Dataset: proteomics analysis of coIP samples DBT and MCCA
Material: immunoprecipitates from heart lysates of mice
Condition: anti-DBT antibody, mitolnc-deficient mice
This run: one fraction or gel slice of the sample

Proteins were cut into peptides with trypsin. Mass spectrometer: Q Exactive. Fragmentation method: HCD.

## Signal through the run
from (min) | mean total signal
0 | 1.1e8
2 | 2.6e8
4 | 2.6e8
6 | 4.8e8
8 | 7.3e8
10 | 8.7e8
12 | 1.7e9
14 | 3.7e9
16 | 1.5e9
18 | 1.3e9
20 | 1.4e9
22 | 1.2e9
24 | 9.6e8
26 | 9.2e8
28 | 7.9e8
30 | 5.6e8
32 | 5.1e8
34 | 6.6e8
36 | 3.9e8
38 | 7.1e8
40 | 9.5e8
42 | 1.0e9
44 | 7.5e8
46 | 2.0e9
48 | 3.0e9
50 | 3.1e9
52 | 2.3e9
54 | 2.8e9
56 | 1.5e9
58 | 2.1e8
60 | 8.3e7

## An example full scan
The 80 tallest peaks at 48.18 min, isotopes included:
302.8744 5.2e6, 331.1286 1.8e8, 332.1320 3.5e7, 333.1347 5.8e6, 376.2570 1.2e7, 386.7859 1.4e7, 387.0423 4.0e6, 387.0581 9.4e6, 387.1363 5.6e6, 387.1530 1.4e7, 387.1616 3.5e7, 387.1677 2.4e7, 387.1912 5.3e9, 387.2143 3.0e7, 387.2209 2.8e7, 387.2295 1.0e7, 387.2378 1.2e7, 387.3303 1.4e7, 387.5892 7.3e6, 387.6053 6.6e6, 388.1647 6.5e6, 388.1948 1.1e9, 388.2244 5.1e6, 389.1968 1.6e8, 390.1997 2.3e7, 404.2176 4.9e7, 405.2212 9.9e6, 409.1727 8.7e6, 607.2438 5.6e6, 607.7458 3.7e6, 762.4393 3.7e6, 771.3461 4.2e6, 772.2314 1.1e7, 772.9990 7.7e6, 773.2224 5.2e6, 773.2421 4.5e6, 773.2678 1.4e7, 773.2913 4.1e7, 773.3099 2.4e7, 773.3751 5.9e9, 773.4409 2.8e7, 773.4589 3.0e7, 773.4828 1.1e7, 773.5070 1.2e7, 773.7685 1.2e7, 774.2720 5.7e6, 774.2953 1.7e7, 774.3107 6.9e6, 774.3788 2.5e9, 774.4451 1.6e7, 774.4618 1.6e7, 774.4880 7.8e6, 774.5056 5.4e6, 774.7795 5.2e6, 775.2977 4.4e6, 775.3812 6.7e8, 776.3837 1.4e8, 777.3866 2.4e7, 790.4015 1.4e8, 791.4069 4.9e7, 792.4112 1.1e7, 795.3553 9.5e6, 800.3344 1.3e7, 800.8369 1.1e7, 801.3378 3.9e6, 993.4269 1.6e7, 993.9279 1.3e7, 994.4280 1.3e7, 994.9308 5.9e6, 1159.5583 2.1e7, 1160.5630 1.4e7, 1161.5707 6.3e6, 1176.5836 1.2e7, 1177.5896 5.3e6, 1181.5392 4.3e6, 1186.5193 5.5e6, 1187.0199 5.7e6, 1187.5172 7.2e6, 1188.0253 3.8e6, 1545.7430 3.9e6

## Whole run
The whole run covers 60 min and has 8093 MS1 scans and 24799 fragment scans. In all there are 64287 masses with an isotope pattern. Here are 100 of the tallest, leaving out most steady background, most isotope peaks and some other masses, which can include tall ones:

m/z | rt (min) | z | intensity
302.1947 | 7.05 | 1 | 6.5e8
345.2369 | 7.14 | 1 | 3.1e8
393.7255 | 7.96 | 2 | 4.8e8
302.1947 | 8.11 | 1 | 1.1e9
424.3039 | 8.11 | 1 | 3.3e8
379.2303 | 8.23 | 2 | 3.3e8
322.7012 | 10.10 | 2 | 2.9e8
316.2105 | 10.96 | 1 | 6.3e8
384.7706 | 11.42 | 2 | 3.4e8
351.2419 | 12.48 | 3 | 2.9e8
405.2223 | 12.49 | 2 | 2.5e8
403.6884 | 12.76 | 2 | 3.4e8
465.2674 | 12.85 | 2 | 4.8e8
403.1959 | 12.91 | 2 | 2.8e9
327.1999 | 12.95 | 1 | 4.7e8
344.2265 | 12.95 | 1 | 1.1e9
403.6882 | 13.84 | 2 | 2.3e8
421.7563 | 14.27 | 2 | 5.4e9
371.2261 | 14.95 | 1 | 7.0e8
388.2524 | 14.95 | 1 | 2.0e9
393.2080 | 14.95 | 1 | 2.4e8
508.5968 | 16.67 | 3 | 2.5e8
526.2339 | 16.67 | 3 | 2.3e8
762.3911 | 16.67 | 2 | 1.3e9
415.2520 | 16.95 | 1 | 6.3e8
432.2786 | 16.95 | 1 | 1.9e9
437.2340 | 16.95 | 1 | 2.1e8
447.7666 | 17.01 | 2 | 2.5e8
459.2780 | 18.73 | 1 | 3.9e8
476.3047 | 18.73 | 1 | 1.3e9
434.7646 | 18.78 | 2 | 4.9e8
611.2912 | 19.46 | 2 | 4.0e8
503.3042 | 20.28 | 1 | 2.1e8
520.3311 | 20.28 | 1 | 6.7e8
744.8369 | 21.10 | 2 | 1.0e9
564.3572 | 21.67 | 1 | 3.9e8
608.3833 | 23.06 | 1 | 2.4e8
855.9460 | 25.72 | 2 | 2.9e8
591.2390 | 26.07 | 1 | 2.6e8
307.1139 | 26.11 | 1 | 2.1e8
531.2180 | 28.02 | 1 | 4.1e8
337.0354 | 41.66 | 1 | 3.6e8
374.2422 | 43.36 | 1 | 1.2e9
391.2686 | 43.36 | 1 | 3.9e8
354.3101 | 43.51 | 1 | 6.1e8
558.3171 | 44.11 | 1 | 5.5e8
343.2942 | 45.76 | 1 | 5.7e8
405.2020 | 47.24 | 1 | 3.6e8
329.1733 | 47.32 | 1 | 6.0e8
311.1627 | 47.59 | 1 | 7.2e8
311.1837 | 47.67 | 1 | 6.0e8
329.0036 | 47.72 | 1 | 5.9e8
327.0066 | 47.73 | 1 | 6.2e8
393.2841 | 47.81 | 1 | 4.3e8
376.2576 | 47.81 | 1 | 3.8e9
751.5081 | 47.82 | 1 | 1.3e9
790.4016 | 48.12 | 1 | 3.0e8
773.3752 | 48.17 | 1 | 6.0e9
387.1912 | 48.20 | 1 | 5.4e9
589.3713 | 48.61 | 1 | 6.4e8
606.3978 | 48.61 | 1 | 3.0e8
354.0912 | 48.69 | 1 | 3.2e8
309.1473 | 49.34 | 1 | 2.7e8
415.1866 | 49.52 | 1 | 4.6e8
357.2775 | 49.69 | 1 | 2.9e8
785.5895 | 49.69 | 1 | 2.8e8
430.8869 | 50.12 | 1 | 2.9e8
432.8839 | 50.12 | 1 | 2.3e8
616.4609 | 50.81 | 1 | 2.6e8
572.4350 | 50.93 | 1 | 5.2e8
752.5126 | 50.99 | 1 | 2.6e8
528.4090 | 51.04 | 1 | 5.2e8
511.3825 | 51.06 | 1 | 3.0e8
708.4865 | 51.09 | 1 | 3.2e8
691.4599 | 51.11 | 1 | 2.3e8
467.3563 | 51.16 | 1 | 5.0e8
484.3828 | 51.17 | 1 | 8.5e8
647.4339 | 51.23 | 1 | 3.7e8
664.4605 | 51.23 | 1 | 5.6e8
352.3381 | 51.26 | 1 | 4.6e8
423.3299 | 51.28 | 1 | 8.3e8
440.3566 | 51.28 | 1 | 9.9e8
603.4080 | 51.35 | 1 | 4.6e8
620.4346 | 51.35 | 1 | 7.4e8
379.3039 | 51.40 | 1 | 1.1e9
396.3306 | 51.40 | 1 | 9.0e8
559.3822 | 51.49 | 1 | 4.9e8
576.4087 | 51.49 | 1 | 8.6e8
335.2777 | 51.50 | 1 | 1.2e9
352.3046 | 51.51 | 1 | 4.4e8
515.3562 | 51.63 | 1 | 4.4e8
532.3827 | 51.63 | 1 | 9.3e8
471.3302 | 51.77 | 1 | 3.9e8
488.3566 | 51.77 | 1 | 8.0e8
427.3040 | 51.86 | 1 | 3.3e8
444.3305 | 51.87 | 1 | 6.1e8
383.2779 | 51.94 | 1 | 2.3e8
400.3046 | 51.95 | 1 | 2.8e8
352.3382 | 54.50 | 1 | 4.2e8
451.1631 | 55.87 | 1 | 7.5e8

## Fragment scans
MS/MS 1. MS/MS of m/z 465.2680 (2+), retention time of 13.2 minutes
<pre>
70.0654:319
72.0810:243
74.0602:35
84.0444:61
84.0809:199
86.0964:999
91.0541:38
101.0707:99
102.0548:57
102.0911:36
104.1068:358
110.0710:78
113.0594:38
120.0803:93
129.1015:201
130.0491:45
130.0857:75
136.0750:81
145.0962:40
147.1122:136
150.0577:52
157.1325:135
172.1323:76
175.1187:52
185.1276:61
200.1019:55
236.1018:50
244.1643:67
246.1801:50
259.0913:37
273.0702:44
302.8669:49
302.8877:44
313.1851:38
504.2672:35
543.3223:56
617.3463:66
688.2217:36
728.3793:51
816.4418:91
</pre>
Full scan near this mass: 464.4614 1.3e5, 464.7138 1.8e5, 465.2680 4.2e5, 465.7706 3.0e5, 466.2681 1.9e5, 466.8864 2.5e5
Likeliest peptide: IAQLEEVK
Match probability: 0.99
Peak assignments: 86.0964 = imm. L/I, 72.0810 = imm. V, 129.1015 = y1-H2O, 84.0809 = imm. K-NH3, 147.1122 = y1, 157.1325 = a2, 101.0707 = imm. Q, 816.4418 = y7, 130.0857 = y1-NH3, 617.3463 = y5, 84.0444 = imm. E-H2O, 185.1276 = b2, 102.0548 = imm. E, 200.1019 = int(AQ), 728.3793 = y6-NH3, 246.1801 = y2, 313.1851 = b3, 259.0913 = int(EE), 504.2672 = y4

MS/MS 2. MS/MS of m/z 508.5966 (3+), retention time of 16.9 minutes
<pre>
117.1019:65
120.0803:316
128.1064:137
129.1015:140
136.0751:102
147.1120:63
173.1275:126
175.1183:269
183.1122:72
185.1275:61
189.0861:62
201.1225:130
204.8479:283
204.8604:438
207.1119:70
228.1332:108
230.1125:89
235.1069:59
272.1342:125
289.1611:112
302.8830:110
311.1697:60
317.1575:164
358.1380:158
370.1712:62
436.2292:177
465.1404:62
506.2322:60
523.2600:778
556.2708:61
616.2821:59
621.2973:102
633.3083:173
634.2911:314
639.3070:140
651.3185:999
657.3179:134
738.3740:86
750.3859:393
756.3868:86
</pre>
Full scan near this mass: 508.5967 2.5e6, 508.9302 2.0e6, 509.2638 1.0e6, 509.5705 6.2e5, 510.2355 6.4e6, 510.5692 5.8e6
Likeliest peptide: VTQGTTSVVQSFNR
Match probability: 0.99
Peak assignments: 651.3185 = y5, 523.2600 = y4, 750.3859 = y6, 120.0803 = imm. F, 634.2911 = y5-NH3, 175.1183 = y1, 436.2292 = y3, 633.3083 = y5-H2O, 317.1575 = y5-H2O++, 657.3179 = b7-H2O, 201.1225 = b2, 173.1275 = a2, 272.1342 = y2-NH3, 289.1611 = y2, 228.1332 = int(VQ), 230.1125 = int(TQ), 756.3868 = b8-H2O, 183.1122 = b2-H2O, 207.1119 = int(SF-CO), 189.0861 = int(TS), 311.1697 = b3-H2O, 506.2322 = y4-NH3, 235.1069 = int(SF)

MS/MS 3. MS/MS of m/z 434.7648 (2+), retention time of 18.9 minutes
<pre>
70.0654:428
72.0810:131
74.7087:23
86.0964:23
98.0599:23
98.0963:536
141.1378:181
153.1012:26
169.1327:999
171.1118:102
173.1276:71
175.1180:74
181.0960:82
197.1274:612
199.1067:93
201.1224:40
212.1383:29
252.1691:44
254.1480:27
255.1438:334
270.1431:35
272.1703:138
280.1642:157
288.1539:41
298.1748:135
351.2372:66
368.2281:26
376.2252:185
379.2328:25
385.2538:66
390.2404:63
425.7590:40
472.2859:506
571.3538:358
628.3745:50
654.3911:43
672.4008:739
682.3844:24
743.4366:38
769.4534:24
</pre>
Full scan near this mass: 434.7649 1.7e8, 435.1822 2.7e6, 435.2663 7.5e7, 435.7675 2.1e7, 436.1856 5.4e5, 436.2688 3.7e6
Likeliest peptide: (+26)-VATVSLPR
Match probability: 0.80
Peak assignments: 169.1327 = a2, 672.4008 = y6, 197.1274 = b2, 98.0963 = a1, 472.2859 = y4, 70.0654 = imm. P, 571.3538 = y5, 255.1438 = y2-NH3, 280.1642 = b3-H2O, 272.1703 = y2, 298.1748 = b3, 72.0810 = imm. V, 175.1180 = y1, 173.1276 = int(TV-CO), 385.2538 = y3, 654.3911 = y6-H2O, 288.1539 = int(TVS), 201.1224 = int(TV), 425.7590 = precursor-H2O++, 743.4366 = y7, 270.1431 = int(TVS-H2O), 368.2281 = y3-NH3, 379.2328 = b4-H2O, 86.0964 = imm. L/I

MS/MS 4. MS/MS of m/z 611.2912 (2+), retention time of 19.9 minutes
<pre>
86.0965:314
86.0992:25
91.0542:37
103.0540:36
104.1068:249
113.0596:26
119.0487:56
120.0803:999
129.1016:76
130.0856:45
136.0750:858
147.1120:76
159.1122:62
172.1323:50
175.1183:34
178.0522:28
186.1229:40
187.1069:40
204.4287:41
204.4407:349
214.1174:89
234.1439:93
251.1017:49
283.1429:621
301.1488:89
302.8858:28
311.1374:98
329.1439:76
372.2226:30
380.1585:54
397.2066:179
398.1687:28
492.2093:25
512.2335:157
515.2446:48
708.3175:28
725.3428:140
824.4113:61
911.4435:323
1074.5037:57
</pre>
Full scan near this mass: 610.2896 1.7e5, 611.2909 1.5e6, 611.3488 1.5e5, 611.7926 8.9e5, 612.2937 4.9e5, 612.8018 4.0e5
Likeliest peptide: FYSVNVDYSK
Match probability: 0.99
Peak assignments: 120.0803 = imm. F, 136.0750 = imm. Y, 283.1429 = a2, 911.4435 = y8, 397.2066 = y3, 512.2335 = y4, 725.3428 = y6, 311.1374 = b2, 234.1439 = y2, 214.1174 = int(VN), 301.1488 = int(SVN), 147.1120 = y1, 129.1016 = y1-H2O, 329.1439 = int(NVD), 159.1122 = int(SV-CO), 824.4113 = y7, 1074.5037 = y9, 380.1585 = b3-H2O, 251.1017 = int(YS), 130.0856 = y1-NH3, 186.1229 = int(VN-CO), 187.1069 = int(SV), 708.3175 = y6-NH3, 398.1687 = b3, 492.2093 = int(NVDY)

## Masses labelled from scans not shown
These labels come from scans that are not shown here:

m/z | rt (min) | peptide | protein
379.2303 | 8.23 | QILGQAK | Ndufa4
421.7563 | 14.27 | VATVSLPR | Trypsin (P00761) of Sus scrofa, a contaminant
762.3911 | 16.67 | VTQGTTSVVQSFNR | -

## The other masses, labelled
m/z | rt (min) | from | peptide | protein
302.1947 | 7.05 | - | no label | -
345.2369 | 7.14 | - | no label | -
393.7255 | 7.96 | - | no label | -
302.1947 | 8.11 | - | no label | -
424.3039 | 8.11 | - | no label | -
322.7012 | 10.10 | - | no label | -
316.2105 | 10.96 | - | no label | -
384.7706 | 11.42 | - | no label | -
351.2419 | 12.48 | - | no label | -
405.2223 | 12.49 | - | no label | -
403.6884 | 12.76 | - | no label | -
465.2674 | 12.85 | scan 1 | IAQLEEVK | Atp5pb
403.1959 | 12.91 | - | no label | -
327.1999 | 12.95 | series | likely a PEG-type polymer or detergent, in a series 44.026 Da apart in neutral mass | -
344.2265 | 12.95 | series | likely a PEG-type polymer or detergent, in a series 44.026 Da apart in neutral mass | -
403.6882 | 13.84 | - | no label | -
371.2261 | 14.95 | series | likely a PEG-type polymer or detergent, in a series 44.026 Da apart in neutral mass | -
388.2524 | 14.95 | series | likely a PEG-type polymer or detergent, in a series 44.026 Da apart in neutral mass | -
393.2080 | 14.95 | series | likely a PEG-type polymer or detergent, in a series 44.026 Da apart in neutral mass | -
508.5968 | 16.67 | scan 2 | VTQGTTSVVQSFNR | -
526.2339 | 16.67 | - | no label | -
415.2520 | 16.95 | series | likely a PEG-type polymer or detergent, in a series 44.026 Da apart in neutral mass | -
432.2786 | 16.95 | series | likely a PEG-type polymer or detergent, in a series 44.026 Da apart in neutral mass | -
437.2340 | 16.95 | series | likely a PEG-type polymer or detergent, in a series 44.026 Da apart in neutral mass | -
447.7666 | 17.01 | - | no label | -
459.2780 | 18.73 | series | likely a PEG-type polymer or detergent, in a series 44.026 Da apart in neutral mass | -
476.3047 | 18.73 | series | likely a PEG-type polymer or detergent, in a series 44.026 Da apart in neutral mass | -
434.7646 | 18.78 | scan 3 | (+26)-VATVSLPR (uncertain) | Trypsin (P00761) of Sus scrofa, a contaminant, if the peptide is right
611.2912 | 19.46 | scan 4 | FYSVNVDYSK | Ndufa4
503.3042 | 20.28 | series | likely a PEG-type polymer or detergent, in a series 44.026 Da apart in neutral mass | -
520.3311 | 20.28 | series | likely a PEG-type polymer or detergent, in a series 44.026 Da apart in neutral mass | -
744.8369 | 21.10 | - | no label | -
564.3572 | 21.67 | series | likely a PEG-type polymer or detergent, in a series 44.026 Da apart in neutral mass | -
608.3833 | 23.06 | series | likely a PEG-type polymer or detergent, in a series 44.026 Da apart in neutral mass | -
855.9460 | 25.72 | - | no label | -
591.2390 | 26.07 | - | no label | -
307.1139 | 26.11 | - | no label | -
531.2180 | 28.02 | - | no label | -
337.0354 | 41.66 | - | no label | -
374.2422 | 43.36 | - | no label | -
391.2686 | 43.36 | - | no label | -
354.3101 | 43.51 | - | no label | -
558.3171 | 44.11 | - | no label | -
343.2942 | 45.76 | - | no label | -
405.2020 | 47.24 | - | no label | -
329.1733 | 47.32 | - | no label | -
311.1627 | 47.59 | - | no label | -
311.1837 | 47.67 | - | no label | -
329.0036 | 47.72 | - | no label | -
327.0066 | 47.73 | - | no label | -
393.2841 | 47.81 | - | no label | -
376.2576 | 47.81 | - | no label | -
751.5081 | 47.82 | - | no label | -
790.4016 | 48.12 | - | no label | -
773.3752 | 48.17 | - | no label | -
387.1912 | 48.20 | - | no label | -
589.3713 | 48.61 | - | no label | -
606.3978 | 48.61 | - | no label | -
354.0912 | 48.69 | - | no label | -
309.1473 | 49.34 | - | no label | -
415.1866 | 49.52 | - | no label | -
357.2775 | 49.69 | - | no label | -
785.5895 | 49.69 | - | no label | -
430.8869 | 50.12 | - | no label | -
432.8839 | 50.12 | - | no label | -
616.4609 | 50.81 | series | likely a PEG-type polymer or detergent, in a series 44.026 Da apart in neutral mass | -
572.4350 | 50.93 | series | likely a PEG-type polymer or detergent, in a series 44.026 Da apart in neutral mass | -
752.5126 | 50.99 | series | likely a PEG-type polymer or detergent, in a series 44.026 Da apart in neutral mass | -
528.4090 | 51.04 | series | likely a PEG-type polymer or detergent, in a series 44.026 Da apart in neutral mass | -
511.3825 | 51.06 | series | likely a PEG-type polymer or detergent, in a series 44.026 Da apart in neutral mass | -
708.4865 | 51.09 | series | likely a PEG-type polymer or detergent, in a series 44.026 Da apart in neutral mass | -
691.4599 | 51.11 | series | likely a PEG-type polymer or detergent, in a series 44.026 Da apart in neutral mass | -
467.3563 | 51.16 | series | likely a PEG-type polymer or detergent, in a series 44.026 Da apart in neutral mass | -
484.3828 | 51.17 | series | likely a PEG-type polymer or detergent, in a series 44.026 Da apart in neutral mass | -
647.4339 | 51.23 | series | likely a PEG-type polymer or detergent, in a series 44.026 Da apart in neutral mass | -
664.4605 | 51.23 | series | likely a PEG-type polymer or detergent, in a series 44.026 Da apart in neutral mass | -
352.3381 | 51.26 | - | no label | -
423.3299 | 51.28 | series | likely a PEG-type polymer or detergent, in a series 44.026 Da apart in neutral mass | -
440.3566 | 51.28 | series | likely a PEG-type polymer or detergent, in a series 44.026 Da apart in neutral mass | -
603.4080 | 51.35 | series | likely a PEG-type polymer or detergent, in a series 44.026 Da apart in neutral mass | -
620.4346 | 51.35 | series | likely a PEG-type polymer or detergent, in a series 44.026 Da apart in neutral mass | -
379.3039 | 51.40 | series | likely a PEG-type polymer or detergent, in a series 44.026 Da apart in neutral mass | -
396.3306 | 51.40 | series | likely a PEG-type polymer or detergent, in a series 44.026 Da apart in neutral mass | -
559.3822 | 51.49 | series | likely a PEG-type polymer or detergent, in a series 44.026 Da apart in neutral mass | -
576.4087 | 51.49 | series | likely a PEG-type polymer or detergent, in a series 44.026 Da apart in neutral mass | -
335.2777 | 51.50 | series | likely a PEG-type polymer or detergent, in a series 44.026 Da apart in neutral mass | -
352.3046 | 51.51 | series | likely a PEG-type polymer or detergent, in a series 44.026 Da apart in neutral mass | -
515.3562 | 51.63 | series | likely a PEG-type polymer or detergent, in a series 44.026 Da apart in neutral mass | -
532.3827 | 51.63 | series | likely a PEG-type polymer or detergent, in a series 44.026 Da apart in neutral mass | -
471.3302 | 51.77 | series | likely a PEG-type polymer or detergent, in a series 44.026 Da apart in neutral mass | -
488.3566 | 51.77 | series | likely a PEG-type polymer or detergent, in a series 44.026 Da apart in neutral mass | -
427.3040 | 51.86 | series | likely a PEG-type polymer or detergent, in a series 44.026 Da apart in neutral mass | -
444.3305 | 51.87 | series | likely a PEG-type polymer or detergent, in a series 44.026 Da apart in neutral mass | -
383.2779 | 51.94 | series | likely a PEG-type polymer or detergent, in a series 44.026 Da apart in neutral mass | -
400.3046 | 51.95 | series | likely a PEG-type polymer or detergent, in a series 44.026 Da apart in neutral mass | -
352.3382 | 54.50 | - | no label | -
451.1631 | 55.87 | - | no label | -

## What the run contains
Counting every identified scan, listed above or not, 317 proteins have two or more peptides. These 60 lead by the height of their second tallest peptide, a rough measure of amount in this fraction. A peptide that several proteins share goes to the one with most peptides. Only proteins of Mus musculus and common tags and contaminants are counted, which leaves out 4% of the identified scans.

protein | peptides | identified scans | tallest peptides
Cytochrome c oxidase subunit NDUFA4 (Ndufa4, Q62425) | 13 | 87 | 4.0e8 3.3e8 1.9e8
Alpha-crystallin B chain (Cryab, P23927) | 18 | 74 | 2.2e8 1.6e8 1.2e8
Hemoglobin subunit beta-1 (Hbb-b1, P02088) | 15 | 88 | 1.7e8 1.5e8 1.2e8
Hemoglobin subunit alpha (Hba, P01942) | 12 | 55 | 1.4e8 1.4e8 1.2e8
Keratin, type II cytoskeletal 1 (KRT1, P04264, Homo sapiens), a common contaminant | 50 | 136 | 1.6e8 1.2e8 1.2e8
Albumin (ALB, P02769, Bos taurus), a common contaminant | 53 | 104 | 1.4e8 1.2e8 1.1e8
ATP synthase peripheral stalk subunit b, mitochondrial (Atp5pb, Q9CQQ7) | 22 | 73 | 4.8e8 9.5e7 7.1e7
Keratin, type I cytoskeletal 10 (KRT10, P13645, Homo sapiens), a common contaminant | 40 | 94 | 1.3e8 8.9e7 8.8e7
Myoglobin (Mb, P04247) | 17 | 52 | 1.0e8 8.9e7 3.0e7
ATP synthase peripheral stalk subunit OSCP, mitochondrial (Atp5po, Q9DB20) | 15 | 69 | 9.3e7 7.3e7 6.6e7
Immunoglobulin G-binding protein G (spg, P06654, Streptococcus sp.), a common contaminant | 20 | 44 | 1.1e8 7.1e7 2.3e7
Trypsin (P00761, Sus scrofa), a common contaminant | 7 | 76 | 5.4e9 7.0e7 1.6e7
Myosin light polypeptide 6 (Myl6, Q60605) | 9 | 26 | 9.9e7 5.4e7 3.0e7
Mitochondrial pyruvate carrier 1 (Mpc1, P63030) | 5 | 7 | 5.2e7 5.0e7 6.5e6
Keratin, type II cytoskeletal 2 epidermal (KRT2, P35908, Homo sapiens), a common contaminant | 36 | 60 | 5.1e7 4.7e7 4.2e7
Cytochrome b-c1 complex subunit 8 (Uqcrq, Q9CQ69) | 8 | 21 | 9.9e7 4.6e7 4.0e7
Keratin, type I cytoskeletal 9 (KRT9, P35527, Homo sapiens), a common contaminant | 31 | 69 | 6.2e7 4.3e7 3.2e7
Ras-related protein Rab-1A (Rab1a, P62821) | 13 | 22 | 3.6e7 3.5e7 3.1e7
Cysteine and glycine-rich protein 3 (Csrp3, P50462) | 13 | 33 | 3.2e7 3.2e7 2.8e7
Peroxiredoxin-1 (Prdx1, P35700) | 12 | 20 | 3.9e7 3.0e7 2.5e7
Mitochondrial pyruvate carrier 2 (Mpc2, Q9D023) | 9 | 25 | 2.7e7 2.6e7 2.5e7
Cytochrome c oxidase subunit 2 (Mtco2, P00405) | 6 | 17 | 7.2e7 2.6e7 2.5e7
Myosin light chain 4 (Myl4, P09541) | 11 | 17 | 2.8e7 2.5e7 1.9e7
ATP synthase peripheral stalk subunit d, mitochondrial (Atp5pd, Q9DCX2) | 11 | 28 | 2.6e7 2.2e7 2.1e7
Heat shock protein beta-6 (Hspb6, Q5EBG6) | 6 | 12 | 2.2e7 2.1e7 1.3e7
Histone H3.3 (H3-3a, P84244) (or a close relative) | 4 | 7 | 3.3e7 2.1e7 4.5e6
ADP/ATP translocase 1 (Slc25a4, P48962) | 17 | 30 | 3.1e7 2.0e7 2.0e7
Histone H4 (H4c1, P62806) | 5 | 12 | 2.1e7 2.0e7 2.0e7
ATP synthase F(0) complex subunit e, mitochondrial (Atp5me, Q06185) | 8 | 18 | 3.9e7 1.8e7 1.5e7
Histone H2A type 2-A (Hist2h2aa1, Q6GSS7) (or a close relative) | 4 | 7 | 3.8e7 1.8e7 2.4e6
Adenylate kinase isoenzyme 1 (Ak1, Q9R0Y5) | 11 | 19 | 2.8e7 1.7e7 1.2e7
Small ribosomal subunit protein bS16m (Mrps16, Q9CPX7) | 7 | 9 | 1.9e7 1.7e7 6.0e6
ATP synthase F(0) complex subunit g, mitochondrial (Atp5mg, Q9CPQ8) | 9 | 30 | 4.3e7 1.6e7 9.8e6
Fatty acid-binding protein, heart (Fabp3, P11404) | 7 | 10 | 2.1e7 1.5e7 8.4e6
Small ribosomal subunit protein uS17 (Rps11, P62281) | 10 | 13 | 2.2e7 1.4e7 6.3e6
Cytochrome c oxidase subunit 5B, mitochondrial (Cox5b, P19536) | 7 | 16 | 1.6e7 1.3e7 2.8e6
Acyl-coenzyme A thioesterase 13 (Acot13, Q9CQR4) | 7 | 9 | 3.8e7 1.3e7 5.0e6
ATP synthase F(0) complex subunit f, mitochondrial (Atp5mf, P56135) | 4 | 7 | 2.3e7 1.3e7 5.7e6
Myosin regulatory light chain 12B (Myl12b, Q3THE2) | 9 | 17 | 2.3e7 1.2e7 8.1e6
Cytochrome b-c1 complex subunit Rieske, mitochondrial (Uqcrfs1, Q9CR68) | 9 | 14 | 1.2e7 1.2e7 7.9e6
ENSMUSG00000076577 protein (Igkv8-30, Q52L64) | 8 | 14 | 1.3e7 1.2e7 1.2e7
Small ribosomal subunit protein uS15 (Rps13, P62301) | 9 | 13 | 1.8e7 1.2e7 1.1e7
MICOS complex subunit MIC13 (Micos13, Q8R404) | 5 | 12 | 2.4e7 1.2e7 2.5e6
Large ribosomal subunit protein uL5 (Rpl11, Q9CXW4) | 6 | 11 | 1.3e7 1.2e7 7.2e6
NADH dehydrogenase [ubiquinone] 1 alpha subcomplex subunit 13 (Ndufa13, Q9ERS2) | 5 | 10 | 1.2e7 1.2e7 3.8e6
Large ribosomal subunit protein eL33 (Rpl35a, O55142) | 4 | 6 | 1.4e7 1.2e7 3.5e6
Large ribosomal subunit protein uL24 (Rpl26, P61255) | 9 | 14 | 1.2e7 1.1e7 7.5e6
Thioredoxin-dependent peroxide reductase, mitochondrial (Prdx3, P20108) | 9 | 12 | 2.4e7 1.1e7 1.0e7
Ras-related protein Rab-10 (Rab10, P61027) | 7 | 12 | 1.1e7 1.1e7 7.4e6
Small ribosomal subunit protein uS9 (Rps16, P14131) | 7 | 12 | 1.1e7 1.1e7 7.2e6
Histone H2B type 1-C/E/G (H2bc4, Q6ZWY9) (or a close relative) | 5 | 8 | 3.2e7 1.1e7 4.5e6
ATP synthase F(1) complex subunit delta, mitochondrial (Atp5f1d, Q9D3D9) | 2 | 5 | 2.8e7 1.1e7
Titin (Ttn, A2ASS6) | 2 | 3 | 1.4e7 1.1e7
Lipoamide acyltransferase component of branched-chain alpha-keto acid dehydrogenase complex, mitochondrial (Dbt, P53395) | 15 | 27 | 1.8e7 1.0e7 8.1e6
ADP-ribosylation factor 1 (Arf1, P84078) (or a close relative) | 8 | 15 | 2.0e7 1.0e7 9.8e6
Small ribosomal subunit protein bS6m (Mrps6, P58064) | 7 | 10 | 1.4e7 1.0e7 6.9e6
Small ribosomal subunit protein mS26 (Mrps26, Q80ZS3) | 8 | 11 | 9.6e6 9.4e6 4.6e6
Small ribosomal subunit protein uS10 (Rps20, P60867) | 3 | 4 | 1.8e7 9.0e6 1.3e6
Mitochondrial fission process protein 1 (Mtfp1, Q9CRB8) | 5 | 8 | 1.8e7 8.6e6 8.6e6
Ras-related protein Rab-2A (Rab2a, P53994) | 12 | 21 | 9.6e6 8.5e6 7.9e6